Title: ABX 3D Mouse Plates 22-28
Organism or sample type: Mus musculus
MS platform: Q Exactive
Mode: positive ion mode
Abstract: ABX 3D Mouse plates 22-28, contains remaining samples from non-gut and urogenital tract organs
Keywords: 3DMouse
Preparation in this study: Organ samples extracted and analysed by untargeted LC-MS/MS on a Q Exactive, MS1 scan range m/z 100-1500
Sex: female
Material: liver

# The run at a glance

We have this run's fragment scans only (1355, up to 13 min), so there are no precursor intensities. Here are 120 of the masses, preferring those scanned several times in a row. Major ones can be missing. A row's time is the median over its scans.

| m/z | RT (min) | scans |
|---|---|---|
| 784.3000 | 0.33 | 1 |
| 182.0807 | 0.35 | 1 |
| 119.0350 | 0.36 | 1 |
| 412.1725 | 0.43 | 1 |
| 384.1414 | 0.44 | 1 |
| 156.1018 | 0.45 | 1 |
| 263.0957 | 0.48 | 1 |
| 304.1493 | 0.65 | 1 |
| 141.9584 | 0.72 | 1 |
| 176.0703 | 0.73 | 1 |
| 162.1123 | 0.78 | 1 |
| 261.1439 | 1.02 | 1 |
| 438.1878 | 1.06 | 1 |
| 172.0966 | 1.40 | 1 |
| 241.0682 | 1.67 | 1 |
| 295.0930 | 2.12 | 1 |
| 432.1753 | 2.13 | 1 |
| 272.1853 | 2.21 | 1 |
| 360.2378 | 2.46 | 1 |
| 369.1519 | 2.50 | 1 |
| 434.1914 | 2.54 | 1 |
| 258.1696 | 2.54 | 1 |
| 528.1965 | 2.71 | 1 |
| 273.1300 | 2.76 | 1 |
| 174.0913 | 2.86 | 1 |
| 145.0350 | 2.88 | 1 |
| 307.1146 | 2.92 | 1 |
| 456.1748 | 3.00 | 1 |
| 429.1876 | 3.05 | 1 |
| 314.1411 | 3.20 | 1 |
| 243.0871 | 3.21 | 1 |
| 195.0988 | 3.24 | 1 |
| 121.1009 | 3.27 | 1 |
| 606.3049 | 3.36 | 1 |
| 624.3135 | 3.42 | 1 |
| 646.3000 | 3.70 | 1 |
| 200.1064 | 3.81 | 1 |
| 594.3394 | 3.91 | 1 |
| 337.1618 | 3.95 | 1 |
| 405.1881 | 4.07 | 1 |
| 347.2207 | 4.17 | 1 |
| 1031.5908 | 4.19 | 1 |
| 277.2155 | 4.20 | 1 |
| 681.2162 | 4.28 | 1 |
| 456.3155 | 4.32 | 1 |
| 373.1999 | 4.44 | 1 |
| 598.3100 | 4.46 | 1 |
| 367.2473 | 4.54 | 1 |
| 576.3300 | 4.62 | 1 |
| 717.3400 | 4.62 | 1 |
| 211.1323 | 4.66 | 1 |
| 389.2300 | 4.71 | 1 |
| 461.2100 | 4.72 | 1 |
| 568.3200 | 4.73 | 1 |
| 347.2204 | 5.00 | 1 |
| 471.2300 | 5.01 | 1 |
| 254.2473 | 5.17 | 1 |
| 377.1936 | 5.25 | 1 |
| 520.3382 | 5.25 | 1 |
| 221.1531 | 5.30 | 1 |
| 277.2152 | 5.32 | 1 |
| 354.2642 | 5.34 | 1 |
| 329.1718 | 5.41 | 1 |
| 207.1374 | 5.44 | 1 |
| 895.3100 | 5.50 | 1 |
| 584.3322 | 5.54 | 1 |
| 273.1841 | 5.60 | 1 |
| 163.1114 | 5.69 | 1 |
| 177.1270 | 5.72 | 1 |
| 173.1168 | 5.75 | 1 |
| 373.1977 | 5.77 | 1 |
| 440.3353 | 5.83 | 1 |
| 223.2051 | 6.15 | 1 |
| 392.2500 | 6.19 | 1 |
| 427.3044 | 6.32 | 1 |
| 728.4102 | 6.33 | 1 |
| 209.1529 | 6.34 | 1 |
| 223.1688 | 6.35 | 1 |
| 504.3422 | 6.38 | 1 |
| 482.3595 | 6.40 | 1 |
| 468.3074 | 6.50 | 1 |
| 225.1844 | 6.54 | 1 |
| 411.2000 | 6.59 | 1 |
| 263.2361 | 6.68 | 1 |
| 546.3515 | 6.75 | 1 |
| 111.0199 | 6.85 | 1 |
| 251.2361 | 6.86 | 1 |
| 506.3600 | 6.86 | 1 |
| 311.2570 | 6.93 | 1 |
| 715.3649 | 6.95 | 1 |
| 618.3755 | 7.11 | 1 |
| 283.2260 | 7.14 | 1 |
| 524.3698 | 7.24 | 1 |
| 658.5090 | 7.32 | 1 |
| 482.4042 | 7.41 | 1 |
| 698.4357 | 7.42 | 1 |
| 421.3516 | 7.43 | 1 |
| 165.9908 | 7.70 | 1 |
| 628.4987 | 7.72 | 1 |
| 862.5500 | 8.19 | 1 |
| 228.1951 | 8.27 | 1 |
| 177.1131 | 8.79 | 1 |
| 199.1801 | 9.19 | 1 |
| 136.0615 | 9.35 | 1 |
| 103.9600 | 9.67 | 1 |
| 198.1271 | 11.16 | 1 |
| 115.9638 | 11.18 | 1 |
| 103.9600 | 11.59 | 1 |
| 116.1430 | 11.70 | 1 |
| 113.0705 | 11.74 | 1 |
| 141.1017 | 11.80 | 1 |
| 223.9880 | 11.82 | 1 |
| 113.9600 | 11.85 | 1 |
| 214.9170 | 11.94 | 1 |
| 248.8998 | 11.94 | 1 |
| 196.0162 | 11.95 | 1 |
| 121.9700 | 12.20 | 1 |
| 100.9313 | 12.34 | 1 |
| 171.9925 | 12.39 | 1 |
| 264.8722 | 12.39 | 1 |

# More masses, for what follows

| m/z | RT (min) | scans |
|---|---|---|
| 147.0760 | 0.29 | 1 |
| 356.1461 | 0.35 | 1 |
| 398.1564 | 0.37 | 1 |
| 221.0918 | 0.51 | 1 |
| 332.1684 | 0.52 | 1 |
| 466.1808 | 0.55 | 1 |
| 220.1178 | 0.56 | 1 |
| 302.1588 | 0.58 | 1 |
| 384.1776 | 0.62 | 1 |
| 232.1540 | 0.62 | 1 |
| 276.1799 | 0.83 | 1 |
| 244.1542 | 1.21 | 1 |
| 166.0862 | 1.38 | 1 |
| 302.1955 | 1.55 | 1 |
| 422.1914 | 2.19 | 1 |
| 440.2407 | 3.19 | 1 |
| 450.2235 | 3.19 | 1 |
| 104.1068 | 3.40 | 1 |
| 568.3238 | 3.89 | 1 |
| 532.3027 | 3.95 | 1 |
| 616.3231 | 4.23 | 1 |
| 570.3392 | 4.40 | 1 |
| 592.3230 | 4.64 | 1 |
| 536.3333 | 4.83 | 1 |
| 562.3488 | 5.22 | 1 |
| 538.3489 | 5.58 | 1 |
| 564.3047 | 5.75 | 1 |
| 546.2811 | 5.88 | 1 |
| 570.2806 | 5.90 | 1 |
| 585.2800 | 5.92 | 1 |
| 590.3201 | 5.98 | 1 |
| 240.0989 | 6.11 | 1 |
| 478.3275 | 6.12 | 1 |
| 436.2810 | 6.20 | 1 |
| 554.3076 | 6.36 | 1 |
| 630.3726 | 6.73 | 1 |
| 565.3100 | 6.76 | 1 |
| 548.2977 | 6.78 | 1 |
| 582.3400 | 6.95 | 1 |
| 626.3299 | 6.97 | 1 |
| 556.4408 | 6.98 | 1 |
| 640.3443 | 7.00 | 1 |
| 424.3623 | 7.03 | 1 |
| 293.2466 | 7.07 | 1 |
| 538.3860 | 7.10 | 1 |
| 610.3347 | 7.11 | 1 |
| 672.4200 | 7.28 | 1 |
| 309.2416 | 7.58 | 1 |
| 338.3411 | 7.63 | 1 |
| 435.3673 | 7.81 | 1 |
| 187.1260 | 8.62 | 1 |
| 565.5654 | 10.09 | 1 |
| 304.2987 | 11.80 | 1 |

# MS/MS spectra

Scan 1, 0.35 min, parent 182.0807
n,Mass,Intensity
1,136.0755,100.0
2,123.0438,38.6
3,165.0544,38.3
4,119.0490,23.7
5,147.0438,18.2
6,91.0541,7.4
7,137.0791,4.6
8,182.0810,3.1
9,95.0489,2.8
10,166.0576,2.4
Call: Level 2: Tyrosine | C9H11NO3 | [M+H]+ | NC(Cc1ccc(O)cc1)C(=O)O.
Peak formulas, by exact mass:
  91.0541: C7H7+ (loss of C2H5NO3)
  95.0489: C6H7O+ (loss of C3H5NO2)
  119.0490: C8H7O+ (loss of CH5NO2)
  123.0438: C7H7O2+ (loss of C2H5NO)
  136.0755: C8H10NO+ (loss of CH2O2)
  147.0438: C9H7O2+ (loss of H2O + NH3)
  165.0544: C9H9O3+ (loss of NH3)
  182.0810: precursor

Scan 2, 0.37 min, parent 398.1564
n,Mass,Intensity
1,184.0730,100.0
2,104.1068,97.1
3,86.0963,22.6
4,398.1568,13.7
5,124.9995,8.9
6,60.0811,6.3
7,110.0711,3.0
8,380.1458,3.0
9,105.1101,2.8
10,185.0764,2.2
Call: A weak lead: LPC 7:2;O2, C15H28NO9P, [M+H]+.
Peak formulas, by exact mass:
  60.0811: C3H10N+
  86.0963: C5H12N+
  104.1068: C5H14NO+
  124.9995: C2H6O4P+
  184.0730: C5H15NO4P+
  398.1568: precursor

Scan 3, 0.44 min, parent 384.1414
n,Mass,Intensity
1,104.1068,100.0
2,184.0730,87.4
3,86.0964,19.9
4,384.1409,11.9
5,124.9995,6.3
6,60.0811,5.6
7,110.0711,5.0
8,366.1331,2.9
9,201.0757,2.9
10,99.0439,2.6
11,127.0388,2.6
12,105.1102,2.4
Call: A weak lead: LPC 6:2;O2, C14H26NO9P, [M+H]+.
Peak formulas, by exact mass:
  60.0811: C3H10N+
  86.0964: C5H12N+
  104.1068: C5H14NO+
  124.9995: C2H6O4P+
  184.0730: C5H15NO4P+
  384.1409: precursor

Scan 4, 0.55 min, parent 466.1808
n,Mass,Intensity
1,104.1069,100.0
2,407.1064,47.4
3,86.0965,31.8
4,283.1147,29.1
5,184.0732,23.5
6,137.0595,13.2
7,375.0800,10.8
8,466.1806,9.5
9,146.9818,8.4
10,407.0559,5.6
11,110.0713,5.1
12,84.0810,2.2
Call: A weak lead: LPC 9:1;O3, C17H34NO10P, [M+Na]+.
Peak formulas, by exact mass:
  86.0965: C5H12N+
  104.1069: C5H14NO+
  137.0595: C8H9O2+
  146.9818: C2H5NaO4P+
  283.1147: C12H20NaO6+
  407.1064: C14H25NaO10P+ (loss of C3H9N)
  466.1806: precursor

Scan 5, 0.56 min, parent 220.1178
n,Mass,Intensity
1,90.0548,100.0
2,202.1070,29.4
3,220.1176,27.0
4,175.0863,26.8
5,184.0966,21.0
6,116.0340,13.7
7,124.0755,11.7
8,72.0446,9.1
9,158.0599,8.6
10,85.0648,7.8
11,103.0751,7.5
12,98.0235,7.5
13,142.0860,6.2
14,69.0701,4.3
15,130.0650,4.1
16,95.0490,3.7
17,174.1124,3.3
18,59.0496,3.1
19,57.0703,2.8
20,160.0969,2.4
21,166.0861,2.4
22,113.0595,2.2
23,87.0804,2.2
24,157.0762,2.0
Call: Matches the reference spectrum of pantothenic acid. Formula C9H17NO5, ion [M+H]+, structure CC(C)(CO)C(O)C(=O)NCCC(=O)O.
Peak formulas, by exact mass:
  57.0703: C4H9+
  59.0496: C3H7O+
  69.0701: C5H9+
  72.0446: C3H6NO+
  85.0648: C5H9O+
  87.0804: C5H11O+
  90.0548: C3H8NO2+
  95.0490: C6H7O+
  98.0235: C4H4NO2+
  103.0751: C5H11O2+
  113.0595: C6H9O2+
  116.0340: C4H6NO3+
  124.0755: C7H10NO+
  142.0860: C7H12NO2+ (loss of C2H6O3)
  160.0969: C7H14NO3+ (loss of C2H4O2)
  166.0861: C9H12NO2+ (loss of 3 H2O)
  174.1124: C8H16NO3+ (loss of CH2O2)
  184.0966: C9H14NO3+ (loss of 2 H2O)
  202.1070: C9H16NO4+ (loss of H2O)
  220.1176: precursor

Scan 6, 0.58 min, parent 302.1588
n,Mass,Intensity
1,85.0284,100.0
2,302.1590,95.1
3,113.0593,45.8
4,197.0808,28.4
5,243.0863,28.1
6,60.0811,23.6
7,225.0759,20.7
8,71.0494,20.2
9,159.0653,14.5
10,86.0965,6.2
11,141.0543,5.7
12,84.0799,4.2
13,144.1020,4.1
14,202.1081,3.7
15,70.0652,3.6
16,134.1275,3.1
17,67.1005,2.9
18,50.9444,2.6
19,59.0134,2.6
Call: [M+H]+ of CAR 7:2;O2, C14H23NO6 (rule-based lipid annotation).
Peak formulas, by exact mass:
  60.0811: C3H10N+
  71.0494: C4H7O+
  84.0799: C5H10N+
  85.0284: C4H5O2+
  86.0965: C5H12N+
  113.0593: C6H9O2+
  141.0543: C7H9O3+
  144.1020: C7H14NO2+
  159.0653: C7H11O4+
  197.0808: C10H13O4+
  225.0759: C11H13O5+
  243.0863: C11H15O6+ (loss of C3H9N)
  302.1590: precursor

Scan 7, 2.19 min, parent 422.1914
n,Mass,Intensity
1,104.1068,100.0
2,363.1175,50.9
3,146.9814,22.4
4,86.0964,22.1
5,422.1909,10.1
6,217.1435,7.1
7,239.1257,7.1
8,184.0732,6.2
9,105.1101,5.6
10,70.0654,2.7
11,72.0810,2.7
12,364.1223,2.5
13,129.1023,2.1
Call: A weak lead: LPC 8:0;O, C16H34NO8P, [M+Na]+.
Peak formulas, by exact mass:
  86.0964: C5H12N+
  104.1068: C5H14NO+
  146.9814: C2H5NaO4P+
  217.1435: C11H21O4+
  239.1257: C11H20NaO4+
  363.1175: C13H25NaO8P+ (loss of C3H9N)
  422.1909: precursor

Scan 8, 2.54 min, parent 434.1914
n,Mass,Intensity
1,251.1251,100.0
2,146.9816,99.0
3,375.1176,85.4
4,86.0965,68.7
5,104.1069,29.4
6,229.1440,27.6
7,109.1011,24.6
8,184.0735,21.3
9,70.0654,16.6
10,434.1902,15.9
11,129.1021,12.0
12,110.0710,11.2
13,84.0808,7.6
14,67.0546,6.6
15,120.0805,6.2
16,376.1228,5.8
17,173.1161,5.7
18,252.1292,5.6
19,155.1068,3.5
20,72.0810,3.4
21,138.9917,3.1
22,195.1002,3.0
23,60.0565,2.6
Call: A weak lead: LPC 9:1;O, C17H34NO8P, [M+Na]+.
Peak formulas, by exact mass:
  67.0546: C5H7+
  70.0654: C4H8N+
  84.0808: C5H10N+
  86.0965: C5H12N+
  104.1069: C5H14NO+
  109.1011: C8H13+
  120.0805: C8H10N+
  146.9816: C2H5NaO4P+
  173.1161: C9H17O3+
  229.1440: C12H21O4+
  251.1251: C12H20NaO4+
  375.1176: C14H25NaO8P+ (loss of C3H9N)
  434.1902: precursor

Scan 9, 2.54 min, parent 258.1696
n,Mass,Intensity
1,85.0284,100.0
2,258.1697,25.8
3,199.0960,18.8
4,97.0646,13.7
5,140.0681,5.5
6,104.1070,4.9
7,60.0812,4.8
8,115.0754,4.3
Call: CAR 6:1, C13H23NO4, [M+H]+; acylcarnitine by its class-specific fragments.
Peak formulas, by exact mass:
  60.0812: C3H10N+
  85.0284: C4H5O2+
  97.0646: C6H9O+
  104.1070: C5H14NO+
  115.0754: C6H11O2+
  199.0960: C10H15O4+ (loss of C3H9N)
  258.1697: precursor

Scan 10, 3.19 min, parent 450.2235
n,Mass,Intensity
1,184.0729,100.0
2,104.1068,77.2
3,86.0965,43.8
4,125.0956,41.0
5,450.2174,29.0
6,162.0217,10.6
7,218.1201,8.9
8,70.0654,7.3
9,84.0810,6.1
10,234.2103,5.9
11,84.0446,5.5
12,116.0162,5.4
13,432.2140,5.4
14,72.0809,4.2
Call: A weak lead: PC 12:2, C20H36NO8P, [M+H]+. This scan alone may not settle the call.
Peak formulas, by exact mass:
  70.0654: C4H8N+
  72.0809: C4H10N+
  84.0446: C4H6NO+
  84.0810: C5H10N+
  86.0965: C5H12N+
  104.1068: C5H14NO+
  125.0956: C8H13O+
  184.0729: C5H15NO4P+
  432.2140: C20H35NO7P+ (loss of H2O)

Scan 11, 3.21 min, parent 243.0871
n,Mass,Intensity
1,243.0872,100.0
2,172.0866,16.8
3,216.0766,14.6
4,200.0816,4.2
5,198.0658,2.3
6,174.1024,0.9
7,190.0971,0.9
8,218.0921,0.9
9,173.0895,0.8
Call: [M+H]+, C12H10N4O2, Cc1cc2nc3nc(O)nc(O)c3nc2cc1C, lumichrome [level 2].
Peak formulas, by exact mass:
  172.0866: C10H10N3+ (loss of C2HNO2)
  198.0658: C11H8N3O+ (loss of CH3NO)
  200.0816: C11H10N3O+ (loss of HNCO)
  216.0766: C11H10N3O2+ (loss of HCN)
  243.0872: precursor

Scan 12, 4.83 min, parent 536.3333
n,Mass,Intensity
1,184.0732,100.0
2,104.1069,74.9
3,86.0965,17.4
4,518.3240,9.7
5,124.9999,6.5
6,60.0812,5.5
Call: A weak lead: LPC 18:2;O, C26H50NO8P, [M+H]+.
Peak formulas, by exact mass:
  60.0812: C3H10N+
  86.0965: C5H12N+
  104.1069: C5H14NO+
  124.9999: C2H6O4P+
  184.0732: C5H15NO4P+
  518.3240: C26H49NO7P+ (loss of H2O)

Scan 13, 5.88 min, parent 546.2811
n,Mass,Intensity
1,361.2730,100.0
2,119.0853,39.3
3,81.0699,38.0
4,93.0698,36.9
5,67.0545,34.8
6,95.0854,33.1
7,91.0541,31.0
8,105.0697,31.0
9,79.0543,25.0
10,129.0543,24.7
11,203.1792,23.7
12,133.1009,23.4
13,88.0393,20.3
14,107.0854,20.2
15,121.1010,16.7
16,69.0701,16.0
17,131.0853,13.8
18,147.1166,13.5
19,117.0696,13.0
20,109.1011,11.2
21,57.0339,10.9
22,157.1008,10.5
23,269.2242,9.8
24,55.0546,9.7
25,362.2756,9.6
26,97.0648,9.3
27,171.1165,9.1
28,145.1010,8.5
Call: A weak lead: LPS 20:4, C26H44NO9P, [M+H]+.
Peak formulas, by exact mass:
  55.0546: C4H7+
  57.0339: C3H5O+
  67.0545: C5H7+
  69.0701: C5H9+
  79.0543: C6H7+
  81.0699: C6H9+
  88.0393: C3H6NO2+
  91.0541: C7H7+
  93.0698: C7H9+
  95.0854: C7H11+
  97.0648: C6H9O+
  105.0697: C8H9+
  107.0854: C8H11+
  109.1011: C8H13+
  117.0696: C9H9+
  119.0853: C9H11+
  121.1010: C9H13+
  129.0543: C6H9O3+
  131.0853: C10H11+
  133.1009: C10H13+
  145.1010: C11H13+
  147.1166: C11H15+
  157.1008: C12H13+
  171.1165: C13H15+
  203.1792: C15H23+
  361.2730: C23H37O3+

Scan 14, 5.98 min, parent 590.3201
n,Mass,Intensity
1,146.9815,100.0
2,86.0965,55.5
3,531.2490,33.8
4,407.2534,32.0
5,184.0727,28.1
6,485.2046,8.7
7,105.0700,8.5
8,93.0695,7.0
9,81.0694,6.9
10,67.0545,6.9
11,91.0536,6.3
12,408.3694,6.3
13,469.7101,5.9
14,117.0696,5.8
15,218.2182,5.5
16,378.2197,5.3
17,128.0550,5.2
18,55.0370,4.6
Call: A weak lead: LPC 22:6, C30H50NO7P, [M+Na]+.
Peak formulas, by exact mass:
  67.0545: C5H7+
  81.0694: C6H9+
  86.0965: C5H12N+
  91.0536: C7H7+
  93.0695: C7H9+
  105.0700: C8H9+
  117.0696: C9H9+
  146.9815: C2H5NaO4P+
  378.2197: C21H33NO3P+
  531.2490: C27H41NaO7P+ (loss of C3H9N)

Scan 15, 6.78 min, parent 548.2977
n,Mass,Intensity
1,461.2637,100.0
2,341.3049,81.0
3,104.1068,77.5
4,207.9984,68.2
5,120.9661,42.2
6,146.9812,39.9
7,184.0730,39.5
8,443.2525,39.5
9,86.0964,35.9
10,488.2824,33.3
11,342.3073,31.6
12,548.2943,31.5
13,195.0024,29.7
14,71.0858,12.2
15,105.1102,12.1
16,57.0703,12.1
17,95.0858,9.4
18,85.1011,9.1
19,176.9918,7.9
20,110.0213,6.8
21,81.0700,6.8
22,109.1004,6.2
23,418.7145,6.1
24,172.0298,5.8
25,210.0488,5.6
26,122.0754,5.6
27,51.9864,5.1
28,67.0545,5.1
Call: A weak lead: LPS 18:0, C24H48NO9P, [M+Na]+.
Peak formulas, by exact mass:
  57.0703: C4H9+
  67.0545: C5H7+
  71.0858: C5H11+
  81.0700: C6H9+
  85.1011: C6H13+
  86.0964: C5H12N+
  95.0858: C7H11+
  104.1068: C5H14NO+
  109.1004: C8H13+
  110.0213: C3H5NNaO2+
  146.9812: C2H5NaO4P+
  176.9918: C3H7NaO5P+
  195.0024: C3H9NaO6P+
  207.9984: C3H8NNaO6P+
  341.3049: C21H41O3+
  443.2525: C21H41NaO6P+
  548.2943: precursor

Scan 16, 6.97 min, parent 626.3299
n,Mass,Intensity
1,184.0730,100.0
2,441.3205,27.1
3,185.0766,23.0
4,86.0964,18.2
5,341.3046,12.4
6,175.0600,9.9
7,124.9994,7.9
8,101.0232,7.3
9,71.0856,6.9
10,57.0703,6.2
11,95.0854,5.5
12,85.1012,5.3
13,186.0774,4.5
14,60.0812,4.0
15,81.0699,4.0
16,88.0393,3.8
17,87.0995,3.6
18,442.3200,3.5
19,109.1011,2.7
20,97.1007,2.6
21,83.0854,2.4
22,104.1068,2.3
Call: A weak lead: PS 22:1;O2, C28H52NO12P, [M+H]+.
Peak formulas, by exact mass:
  57.0703: C4H9+
  60.0812: C3H10N+
  71.0856: C5H11+
  81.0699: C6H9+
  85.1012: C6H13+
  86.0964: C5H12N+
  95.0854: C7H11+
  101.0232: C4H5O3+
  124.9994: C2H6O4P+
  175.0600: C7H11O5+
  184.0730: C5H15NO4P+
  341.3046: C21H41O3+
  441.3205: C25H45O6+

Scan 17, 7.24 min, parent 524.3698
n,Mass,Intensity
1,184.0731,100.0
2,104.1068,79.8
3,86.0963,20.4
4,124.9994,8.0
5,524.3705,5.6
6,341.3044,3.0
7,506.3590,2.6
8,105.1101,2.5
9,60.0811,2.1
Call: Lipid: LPC 18:0 (C26H54NO7P, [M+H]+).
Peak formulas, by exact mass:
  86.0963: C5H12N+
  104.1068: C5H14NO+
  124.9994: C2H6O4P+
  184.0731: C5H15NO4P+
  524.3705: precursor

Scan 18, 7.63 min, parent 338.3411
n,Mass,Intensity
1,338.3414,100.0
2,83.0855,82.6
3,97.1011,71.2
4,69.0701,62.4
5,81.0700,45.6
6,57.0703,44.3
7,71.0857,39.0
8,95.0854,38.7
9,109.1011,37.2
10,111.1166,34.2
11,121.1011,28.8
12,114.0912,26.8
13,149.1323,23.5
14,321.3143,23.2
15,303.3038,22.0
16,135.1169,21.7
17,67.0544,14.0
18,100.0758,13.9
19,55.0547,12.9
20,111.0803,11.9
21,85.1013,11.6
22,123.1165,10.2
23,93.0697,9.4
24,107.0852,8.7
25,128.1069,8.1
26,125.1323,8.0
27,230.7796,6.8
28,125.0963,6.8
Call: FA 22:1 amide, C22H43NO, [M+H]+ (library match). The chain is known only by its carbons and double bonds.
Peak formulas, by exact mass:
  55.0547: C4H7+
  57.0703: C4H9+
  67.0544: C5H7+
  69.0701: C5H9+
  71.0857: C5H11+
  81.0700: C6H9+
  83.0855: C6H11+
  85.1013: C6H13+
  93.0697: C7H9+
  95.0854: C7H11+
  97.1011: C7H13+
  100.0758: C5H10NO+
  107.0852: C8H11+
  109.1011: C8H13+
  111.0803: C7H11O+
  111.1166: C8H15+
  114.0912: C6H12NO+
  121.1011: C9H13+
  123.1165: C9H15+
  125.0963: C8H13O+
  125.1323: C9H17+
  128.1069: C7H14NO+
  135.1169: C10H15+
  149.1323: C11H17+
  303.3038: C22H39+ (loss of H2O + NH3)
  321.3143: C22H41O+ (loss of NH3)
  338.3414: precursor

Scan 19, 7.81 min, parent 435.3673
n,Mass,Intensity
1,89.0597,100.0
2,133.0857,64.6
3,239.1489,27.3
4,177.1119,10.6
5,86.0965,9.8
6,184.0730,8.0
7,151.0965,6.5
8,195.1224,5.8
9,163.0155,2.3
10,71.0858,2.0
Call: [M+H]+ of C24H50O6; a weak lead is CCCCCCCCCCCCCCOCCOCCOCCOCCOCCO or something close to it.
Peak formulas, by exact mass:
  151.0965: C6H15O4+
  195.1224: C8H19O5+
  239.1489: C10H23O6+

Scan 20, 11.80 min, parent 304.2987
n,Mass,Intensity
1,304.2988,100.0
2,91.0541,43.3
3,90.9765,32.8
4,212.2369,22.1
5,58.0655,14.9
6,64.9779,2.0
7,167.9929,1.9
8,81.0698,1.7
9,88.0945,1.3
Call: [M]+ of C21H38N: Benzododecinium, CCCCCCCCCCCC[N+](C)(C)Cc1ccccc1, or an isomer much like it. Class: Benzene and substituted derivatives.
Possible structures for C21H38N [M]+ (probability):
  Benzododecinium, CCCCCCCCCCCC[N+](C)(C)Cc1ccccc1: 46%
  something else: 54%
Peak formulas, by exact mass:
  58.0655: C3H8N+
  91.0541: C7H7+
  212.2369: C14H30N+ (loss of C7H8)
  304.2988: precursor

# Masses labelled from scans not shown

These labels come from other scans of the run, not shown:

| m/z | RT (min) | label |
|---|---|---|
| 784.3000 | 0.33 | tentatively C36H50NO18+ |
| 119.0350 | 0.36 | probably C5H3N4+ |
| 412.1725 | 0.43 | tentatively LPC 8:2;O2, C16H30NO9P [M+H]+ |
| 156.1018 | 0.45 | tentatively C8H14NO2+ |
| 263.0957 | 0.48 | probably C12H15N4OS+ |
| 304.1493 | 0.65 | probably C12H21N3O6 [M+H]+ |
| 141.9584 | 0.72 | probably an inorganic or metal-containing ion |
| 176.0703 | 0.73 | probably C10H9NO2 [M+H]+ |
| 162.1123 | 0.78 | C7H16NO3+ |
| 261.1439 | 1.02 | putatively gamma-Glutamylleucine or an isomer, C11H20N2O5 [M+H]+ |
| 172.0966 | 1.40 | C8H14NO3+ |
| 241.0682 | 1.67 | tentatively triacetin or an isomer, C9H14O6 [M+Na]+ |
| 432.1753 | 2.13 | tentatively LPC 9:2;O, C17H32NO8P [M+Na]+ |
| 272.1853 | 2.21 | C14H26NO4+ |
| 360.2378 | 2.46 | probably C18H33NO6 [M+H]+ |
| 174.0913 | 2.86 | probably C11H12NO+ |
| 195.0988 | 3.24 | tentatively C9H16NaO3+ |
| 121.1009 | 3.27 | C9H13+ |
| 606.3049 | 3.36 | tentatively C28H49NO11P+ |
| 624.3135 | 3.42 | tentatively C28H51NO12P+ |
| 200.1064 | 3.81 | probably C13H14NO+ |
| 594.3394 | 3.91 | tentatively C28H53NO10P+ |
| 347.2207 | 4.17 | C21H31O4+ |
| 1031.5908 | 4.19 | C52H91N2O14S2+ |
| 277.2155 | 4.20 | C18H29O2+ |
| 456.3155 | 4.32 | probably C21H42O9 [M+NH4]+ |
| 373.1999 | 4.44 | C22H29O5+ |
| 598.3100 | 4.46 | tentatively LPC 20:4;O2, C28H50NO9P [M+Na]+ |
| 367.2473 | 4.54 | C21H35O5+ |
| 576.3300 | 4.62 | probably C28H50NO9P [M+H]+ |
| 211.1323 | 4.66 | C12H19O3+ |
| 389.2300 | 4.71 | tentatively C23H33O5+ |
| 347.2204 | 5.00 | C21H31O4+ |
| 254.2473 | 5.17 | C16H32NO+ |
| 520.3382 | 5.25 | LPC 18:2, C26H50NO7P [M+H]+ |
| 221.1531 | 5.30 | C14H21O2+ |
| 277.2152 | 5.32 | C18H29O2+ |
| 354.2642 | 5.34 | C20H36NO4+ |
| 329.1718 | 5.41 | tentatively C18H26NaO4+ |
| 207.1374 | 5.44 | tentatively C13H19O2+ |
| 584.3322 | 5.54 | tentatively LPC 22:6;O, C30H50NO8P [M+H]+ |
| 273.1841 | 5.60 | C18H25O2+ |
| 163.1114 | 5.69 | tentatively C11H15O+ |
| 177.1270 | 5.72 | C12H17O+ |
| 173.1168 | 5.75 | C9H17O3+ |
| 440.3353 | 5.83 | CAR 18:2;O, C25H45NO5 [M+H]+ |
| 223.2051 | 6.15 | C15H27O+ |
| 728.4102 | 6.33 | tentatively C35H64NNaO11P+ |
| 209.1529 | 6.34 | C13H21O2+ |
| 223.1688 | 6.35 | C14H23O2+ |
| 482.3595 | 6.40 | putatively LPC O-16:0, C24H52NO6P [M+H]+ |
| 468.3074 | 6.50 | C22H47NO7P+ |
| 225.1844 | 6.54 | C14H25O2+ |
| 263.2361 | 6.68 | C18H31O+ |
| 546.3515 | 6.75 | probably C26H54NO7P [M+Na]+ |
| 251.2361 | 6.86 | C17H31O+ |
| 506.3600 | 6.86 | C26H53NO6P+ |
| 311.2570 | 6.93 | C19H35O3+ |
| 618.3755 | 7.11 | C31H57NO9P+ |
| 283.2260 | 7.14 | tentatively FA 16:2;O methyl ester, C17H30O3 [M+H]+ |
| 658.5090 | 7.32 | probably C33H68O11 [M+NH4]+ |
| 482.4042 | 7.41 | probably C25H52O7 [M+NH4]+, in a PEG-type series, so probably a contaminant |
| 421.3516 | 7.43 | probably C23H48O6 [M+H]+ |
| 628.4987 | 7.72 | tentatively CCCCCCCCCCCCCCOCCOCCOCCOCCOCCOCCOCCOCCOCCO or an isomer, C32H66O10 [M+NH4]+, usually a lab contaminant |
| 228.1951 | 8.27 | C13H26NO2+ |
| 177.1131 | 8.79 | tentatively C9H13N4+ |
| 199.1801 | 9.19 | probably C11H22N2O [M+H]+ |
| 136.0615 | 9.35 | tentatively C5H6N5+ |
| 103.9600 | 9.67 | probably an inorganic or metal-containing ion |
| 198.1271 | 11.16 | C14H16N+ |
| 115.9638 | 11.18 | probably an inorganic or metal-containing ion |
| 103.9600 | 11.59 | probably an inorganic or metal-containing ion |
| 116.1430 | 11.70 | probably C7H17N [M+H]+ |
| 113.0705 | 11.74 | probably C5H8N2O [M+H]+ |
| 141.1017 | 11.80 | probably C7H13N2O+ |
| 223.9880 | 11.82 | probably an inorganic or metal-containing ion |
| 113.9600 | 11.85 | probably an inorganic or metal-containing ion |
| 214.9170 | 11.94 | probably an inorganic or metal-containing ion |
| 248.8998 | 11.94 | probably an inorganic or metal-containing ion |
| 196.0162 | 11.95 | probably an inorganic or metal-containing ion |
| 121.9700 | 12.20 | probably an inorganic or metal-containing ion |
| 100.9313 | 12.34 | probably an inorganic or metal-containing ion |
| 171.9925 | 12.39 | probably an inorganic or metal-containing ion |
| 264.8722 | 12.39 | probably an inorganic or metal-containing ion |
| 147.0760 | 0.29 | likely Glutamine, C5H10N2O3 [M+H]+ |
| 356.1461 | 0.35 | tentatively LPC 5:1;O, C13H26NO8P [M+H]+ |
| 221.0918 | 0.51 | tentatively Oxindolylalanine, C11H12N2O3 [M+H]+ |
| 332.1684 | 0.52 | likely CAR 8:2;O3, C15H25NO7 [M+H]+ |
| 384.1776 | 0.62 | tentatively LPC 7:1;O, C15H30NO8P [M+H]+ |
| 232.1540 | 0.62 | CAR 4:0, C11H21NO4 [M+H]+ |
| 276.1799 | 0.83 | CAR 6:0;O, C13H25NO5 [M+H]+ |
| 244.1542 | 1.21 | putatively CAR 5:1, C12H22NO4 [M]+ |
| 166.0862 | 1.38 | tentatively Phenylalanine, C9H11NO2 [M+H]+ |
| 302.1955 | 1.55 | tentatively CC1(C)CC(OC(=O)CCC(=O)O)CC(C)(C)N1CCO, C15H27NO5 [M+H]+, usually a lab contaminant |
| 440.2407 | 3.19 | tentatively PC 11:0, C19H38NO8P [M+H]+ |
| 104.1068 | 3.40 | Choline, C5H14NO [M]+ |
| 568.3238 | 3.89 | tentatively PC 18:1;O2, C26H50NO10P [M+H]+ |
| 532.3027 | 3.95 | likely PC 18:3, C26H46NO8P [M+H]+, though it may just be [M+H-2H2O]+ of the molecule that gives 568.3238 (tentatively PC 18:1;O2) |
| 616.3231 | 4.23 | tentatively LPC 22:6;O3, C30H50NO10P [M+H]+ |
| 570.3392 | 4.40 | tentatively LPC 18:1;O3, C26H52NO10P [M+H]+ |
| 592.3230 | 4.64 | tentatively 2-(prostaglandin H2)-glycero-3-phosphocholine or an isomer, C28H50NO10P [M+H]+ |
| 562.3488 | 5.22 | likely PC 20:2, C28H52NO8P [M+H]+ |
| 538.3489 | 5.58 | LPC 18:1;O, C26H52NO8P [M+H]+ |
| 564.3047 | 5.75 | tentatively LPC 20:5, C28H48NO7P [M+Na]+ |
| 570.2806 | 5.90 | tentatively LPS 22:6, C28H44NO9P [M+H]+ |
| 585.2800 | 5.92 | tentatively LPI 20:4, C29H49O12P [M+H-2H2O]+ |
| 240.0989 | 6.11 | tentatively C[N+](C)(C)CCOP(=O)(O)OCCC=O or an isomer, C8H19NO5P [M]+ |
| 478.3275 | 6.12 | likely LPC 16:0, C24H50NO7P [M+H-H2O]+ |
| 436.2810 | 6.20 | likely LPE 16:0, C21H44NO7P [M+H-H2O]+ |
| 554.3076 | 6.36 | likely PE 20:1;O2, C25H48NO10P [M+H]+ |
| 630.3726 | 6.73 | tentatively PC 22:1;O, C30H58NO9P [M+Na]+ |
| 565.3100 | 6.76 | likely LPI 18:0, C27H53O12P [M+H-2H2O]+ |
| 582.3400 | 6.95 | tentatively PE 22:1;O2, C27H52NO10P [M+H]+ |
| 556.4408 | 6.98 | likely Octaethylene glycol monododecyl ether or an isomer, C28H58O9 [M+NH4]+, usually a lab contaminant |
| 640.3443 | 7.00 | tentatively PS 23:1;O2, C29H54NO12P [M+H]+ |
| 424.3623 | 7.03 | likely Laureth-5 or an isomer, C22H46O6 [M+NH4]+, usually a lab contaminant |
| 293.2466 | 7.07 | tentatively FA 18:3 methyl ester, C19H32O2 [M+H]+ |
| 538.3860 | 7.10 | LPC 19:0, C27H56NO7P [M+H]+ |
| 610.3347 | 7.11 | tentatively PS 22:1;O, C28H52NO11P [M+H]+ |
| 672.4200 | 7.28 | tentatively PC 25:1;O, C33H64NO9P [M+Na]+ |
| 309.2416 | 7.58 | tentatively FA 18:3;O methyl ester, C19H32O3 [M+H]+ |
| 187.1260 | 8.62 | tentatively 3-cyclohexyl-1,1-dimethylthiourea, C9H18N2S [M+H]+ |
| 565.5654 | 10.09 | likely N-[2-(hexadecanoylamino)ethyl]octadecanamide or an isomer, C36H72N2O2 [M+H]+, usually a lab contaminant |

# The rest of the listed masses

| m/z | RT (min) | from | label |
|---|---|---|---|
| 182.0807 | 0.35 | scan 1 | putatively Tyrosine, C9H11NO3 [M+H]+ |
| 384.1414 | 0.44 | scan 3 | tentatively LPC 6:2;O2, C14H26NO9P [M+H]+ |
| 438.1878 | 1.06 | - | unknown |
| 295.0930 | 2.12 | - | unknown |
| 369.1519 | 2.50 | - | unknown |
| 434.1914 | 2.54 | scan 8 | tentatively LPC 9:1;O, C17H34NO8P [M+Na]+ |
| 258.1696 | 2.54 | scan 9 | CAR 6:1, C13H23NO4 [M+H]+ |
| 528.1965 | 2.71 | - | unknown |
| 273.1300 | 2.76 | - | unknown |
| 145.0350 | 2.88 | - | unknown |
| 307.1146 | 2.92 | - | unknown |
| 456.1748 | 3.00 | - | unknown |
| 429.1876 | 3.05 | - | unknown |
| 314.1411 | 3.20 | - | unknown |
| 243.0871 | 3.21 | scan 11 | putatively lumichrome, C12H10N4O2 [M+H]+ |
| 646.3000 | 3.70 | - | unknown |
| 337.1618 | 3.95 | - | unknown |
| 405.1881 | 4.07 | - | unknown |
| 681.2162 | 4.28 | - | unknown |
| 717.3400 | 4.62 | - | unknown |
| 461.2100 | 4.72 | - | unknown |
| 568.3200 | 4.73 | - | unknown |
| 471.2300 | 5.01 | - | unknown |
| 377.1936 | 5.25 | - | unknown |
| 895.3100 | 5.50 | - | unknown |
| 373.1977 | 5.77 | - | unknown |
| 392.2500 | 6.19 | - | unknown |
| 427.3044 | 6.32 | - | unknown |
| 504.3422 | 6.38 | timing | probably [M+Na]+ of the molecule that gives 482.3595 (putatively LPC O-16:0) |
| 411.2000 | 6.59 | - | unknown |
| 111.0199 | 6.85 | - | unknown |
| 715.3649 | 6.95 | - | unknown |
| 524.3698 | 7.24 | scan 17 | LPC 18:0, C26H54NO7P [M+H]+ |
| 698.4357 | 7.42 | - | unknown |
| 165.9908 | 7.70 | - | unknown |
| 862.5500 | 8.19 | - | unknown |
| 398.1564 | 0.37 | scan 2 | tentatively LPC 7:2;O2, C15H28NO9P [M+H]+ |
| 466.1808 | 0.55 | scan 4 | tentatively LPC 9:1;O3, C17H34NO10P [M+Na]+ |
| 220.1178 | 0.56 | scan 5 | putatively pantothenic acid, C9H17NO5 [M+H]+ |
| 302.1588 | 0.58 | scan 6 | CAR 7:2;O2, C14H23NO6 [M+H]+ |
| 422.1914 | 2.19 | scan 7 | tentatively LPC 8:0;O, C16H34NO8P [M+Na]+ |
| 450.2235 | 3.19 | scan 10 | tentatively PC 12:2, C20H36NO8P [M+H]+ |
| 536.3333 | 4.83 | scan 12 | tentatively LPC 18:2;O, C26H50NO8P [M+H]+ |
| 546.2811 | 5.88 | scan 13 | tentatively LPS 20:4, C26H44NO9P [M+H]+ |
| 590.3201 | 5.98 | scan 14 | tentatively LPC 22:6, C30H50NO7P [M+Na]+ |
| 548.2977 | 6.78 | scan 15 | tentatively LPS 18:0, C24H48NO9P [M+Na]+ |
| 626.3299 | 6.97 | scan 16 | tentatively PS 22:1;O2, C28H52NO12P [M+H]+ |
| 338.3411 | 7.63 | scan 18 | putatively FA 22:1 amide, C22H43NO [M+H]+, usually a lab contaminant |
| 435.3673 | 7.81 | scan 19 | tentatively CCCCCCCCCCCCCCOCCOCCOCCOCCOCCO or an isomer, C24H50O6 [M+H]+, usually a lab contaminant |
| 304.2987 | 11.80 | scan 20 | Benzododecinium or an isomer, C21H38N [M]+, usually a lab contaminant |

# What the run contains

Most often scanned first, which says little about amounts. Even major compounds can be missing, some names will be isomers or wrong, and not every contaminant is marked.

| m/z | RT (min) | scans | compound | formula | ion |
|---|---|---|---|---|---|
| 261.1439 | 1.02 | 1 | putatively gamma-Glutamylleucine or an isomer | C11H20N2O5 | [M+H]+ |
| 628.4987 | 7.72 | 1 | tentatively CCCCCCCCCCCCCCOCCOCCOCCOCCOCCOCCOCCOCCOCCO or an isomer, usually a lab contaminant | C32H66O10 | [M+NH4]+ |
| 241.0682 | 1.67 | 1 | tentatively triacetin or an isomer | C9H14O6 | [M+Na]+ |
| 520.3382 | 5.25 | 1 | LPC 18:2 | C26H50NO7P | [M+H]+ |
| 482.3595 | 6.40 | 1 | putatively LPC O-16:0 | C24H52NO6P | [M+H]+ |
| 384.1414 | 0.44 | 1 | tentatively LPC 6:2;O2 | C14H26NO9P | [M+H]+ |
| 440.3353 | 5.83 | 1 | CAR 18:2;O | C25H45NO5 | [M+H]+ |
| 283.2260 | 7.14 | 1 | tentatively FA 16:2;O methyl ester | C17H30O3 | [M+H]+ |
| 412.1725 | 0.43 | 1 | tentatively LPC 8:2;O2 | C16H30NO9P | [M+H]+ |
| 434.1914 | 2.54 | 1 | tentatively LPC 9:1;O | C17H34NO8P | [M+Na]+ |
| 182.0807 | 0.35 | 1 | putatively Tyrosine | C9H11NO3 | [M+H]+ |
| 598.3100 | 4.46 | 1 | tentatively LPC 20:4;O2 | C28H50NO9P | [M+Na]+ |
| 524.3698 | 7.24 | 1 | LPC 18:0 | C26H54NO7P | [M+H]+ |
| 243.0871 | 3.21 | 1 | putatively lumichrome | C12H10N4O2 | [M+H]+ |
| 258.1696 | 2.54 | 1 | CAR 6:1 | C13H23NO4 | [M+H]+ |
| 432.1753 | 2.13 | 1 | tentatively LPC 9:2;O | C17H32NO8P | [M+Na]+ |
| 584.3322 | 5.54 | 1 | tentatively LPC 22:6;O | C30H50NO8P | [M+H]+ |
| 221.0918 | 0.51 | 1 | tentatively Oxindolylalanine | C11H12N2O3 | [M+H]+ |
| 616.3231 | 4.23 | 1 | tentatively LPC 22:6;O3 | C30H50NO10P | [M+H]+ |
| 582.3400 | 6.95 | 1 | tentatively PE 22:1;O2 | C27H52NO10P | [M+H]+ |
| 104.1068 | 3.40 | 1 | Choline | C5H14NO | [M]+ |
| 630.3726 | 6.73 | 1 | tentatively PC 22:1;O | C30H58NO9P | [M+Na]+ |
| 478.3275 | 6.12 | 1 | likely LPC 16:0 | C24H50NO7P | [M+H-H2O]+ |
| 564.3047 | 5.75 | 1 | tentatively LPC 20:5 | C28H48NO7P | [M+Na]+ |
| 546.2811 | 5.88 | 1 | tentatively LPS 20:4 | C26H44NO9P | [M+H]+ |
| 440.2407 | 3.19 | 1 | tentatively PC 11:0 | C19H38NO8P | [M+H]+ |
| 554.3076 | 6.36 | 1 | likely PE 20:1;O2 | C25H48NO10P | [M+H]+ |
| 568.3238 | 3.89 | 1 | tentatively PC 18:1;O2 | C26H50NO10P | [M+H]+ |
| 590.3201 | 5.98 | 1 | tentatively LPC 22:6 | C30H50NO7P | [M+Na]+ |
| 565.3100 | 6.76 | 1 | likely LPI 18:0 | C27H53O12P | [M+H-2H2O]+ |
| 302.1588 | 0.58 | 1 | CAR 7:2;O2 | C14H23NO6 | [M+H]+ |
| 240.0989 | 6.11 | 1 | tentatively C[N+](C)(C)CCOP(=O)(O)OCCC=O or an isomer | C8H19NO5P | [M]+ |
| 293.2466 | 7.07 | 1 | tentatively FA 18:3 methyl ester | C19H32O2 | [M+H]+ |
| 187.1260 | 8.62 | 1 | tentatively 3-cyclohexyl-1,1-dimethylthiourea | C9H18N2S | [M+H]+ |
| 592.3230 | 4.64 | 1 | tentatively 2-(prostaglandin H2)-glycero-3-phosphocholine or an isomer | C28H50NO10P | [M+H]+ |
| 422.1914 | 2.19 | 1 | tentatively LPC 8:0;O | C16H34NO8P | [M+Na]+ |
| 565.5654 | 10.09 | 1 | likely N-[2-(hexadecanoylamino)ethyl]octadecanamide or an isomer, usually a lab contaminant | C36H72N2O2 | [M+H]+ |
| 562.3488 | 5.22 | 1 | likely PC 20:2 | C28H52NO8P | [M+H]+ |
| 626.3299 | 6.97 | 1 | tentatively PS 22:1;O2 | C28H52NO12P | [M+H]+ |
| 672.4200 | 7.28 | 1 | tentatively PC 25:1;O | C33H64NO9P | [M+Na]+ |
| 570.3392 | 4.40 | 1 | tentatively LPC 18:1;O3 | C26H52NO10P | [M+H]+ |
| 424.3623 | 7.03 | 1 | likely Laureth-5 or an isomer, usually a lab contaminant | C22H46O6 | [M+NH4]+ |
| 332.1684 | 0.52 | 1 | likely CAR 8:2;O3 | C15H25NO7 | [M+H]+ |
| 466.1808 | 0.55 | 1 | tentatively LPC 9:1;O3 | C17H34NO10P | [M+Na]+ |
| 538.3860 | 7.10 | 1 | LPC 19:0 | C27H56NO7P | [M+H]+ |
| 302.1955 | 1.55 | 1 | tentatively CC1(C)CC(OC(=O)CCC(=O)O)CC(C)(C)N1CCO, usually a lab contaminant | C15H27NO5 | [M+H]+ |
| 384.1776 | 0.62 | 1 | tentatively LPC 7:1;O | C15H30NO8P | [M+H]+ |
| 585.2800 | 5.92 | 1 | tentatively LPI 20:4 | C29H49O12P | [M+H-2H2O]+ |
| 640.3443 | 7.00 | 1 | tentatively PS 23:1;O2 | C29H54NO12P | [M+H]+ |
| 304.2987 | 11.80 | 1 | Benzododecinium or an isomer, usually a lab contaminant | C21H38N | [M]+ |
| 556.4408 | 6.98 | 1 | likely Octaethylene glycol monododecyl ether or an isomer, usually a lab contaminant | C28H58O9 | [M+NH4]+ |
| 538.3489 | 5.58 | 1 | LPC 18:1;O | C26H52NO8P | [M+H]+ |
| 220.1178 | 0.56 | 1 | putatively pantothenic acid | C9H17NO5 | [M+H]+ |
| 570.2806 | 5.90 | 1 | tentatively LPS 22:6 | C28H44NO9P | [M+H]+ |
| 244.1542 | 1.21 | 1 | putatively CAR 5:1 | C12H22NO4 | [M]+ |
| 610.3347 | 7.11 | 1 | tentatively PS 22:1;O | C28H52NO11P | [M+H]+ |
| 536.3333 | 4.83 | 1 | tentatively LPC 18:2;O | C26H50NO8P | [M+H]+ |
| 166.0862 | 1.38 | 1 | tentatively Phenylalanine | C9H11NO2 | [M+H]+ |
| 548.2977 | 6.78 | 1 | tentatively LPS 18:0 | C24H48NO9P | [M+Na]+ |
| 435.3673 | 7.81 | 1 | tentatively CCCCCCCCCCCCCCOCCOCCOCCOCCOCCO or an isomer, usually a lab contaminant | C24H50O6 | [M+H]+ |
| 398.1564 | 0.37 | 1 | tentatively LPC 7:2;O2 | C15H28NO9P | [M+H]+ |
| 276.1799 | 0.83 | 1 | CAR 6:0;O | C13H25NO5 | [M+H]+ |
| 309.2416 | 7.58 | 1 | tentatively FA 18:3;O methyl ester | C19H32O3 | [M+H]+ |
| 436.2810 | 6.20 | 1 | likely LPE 16:0 | C21H44NO7P | [M+H-H2O]+ |
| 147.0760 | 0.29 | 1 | likely Glutamine | C5H10N2O3 | [M+H]+ |
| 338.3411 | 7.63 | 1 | putatively FA 22:1 amide, usually a lab contaminant | C22H43NO | [M+H]+ |
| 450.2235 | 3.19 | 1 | tentatively PC 12:2 | C20H36NO8P | [M+H]+ |
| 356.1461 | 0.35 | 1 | tentatively LPC 5:1;O | C13H26NO8P | [M+H]+ |
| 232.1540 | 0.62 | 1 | CAR 4:0 | C11H21NO4 | [M+H]+ |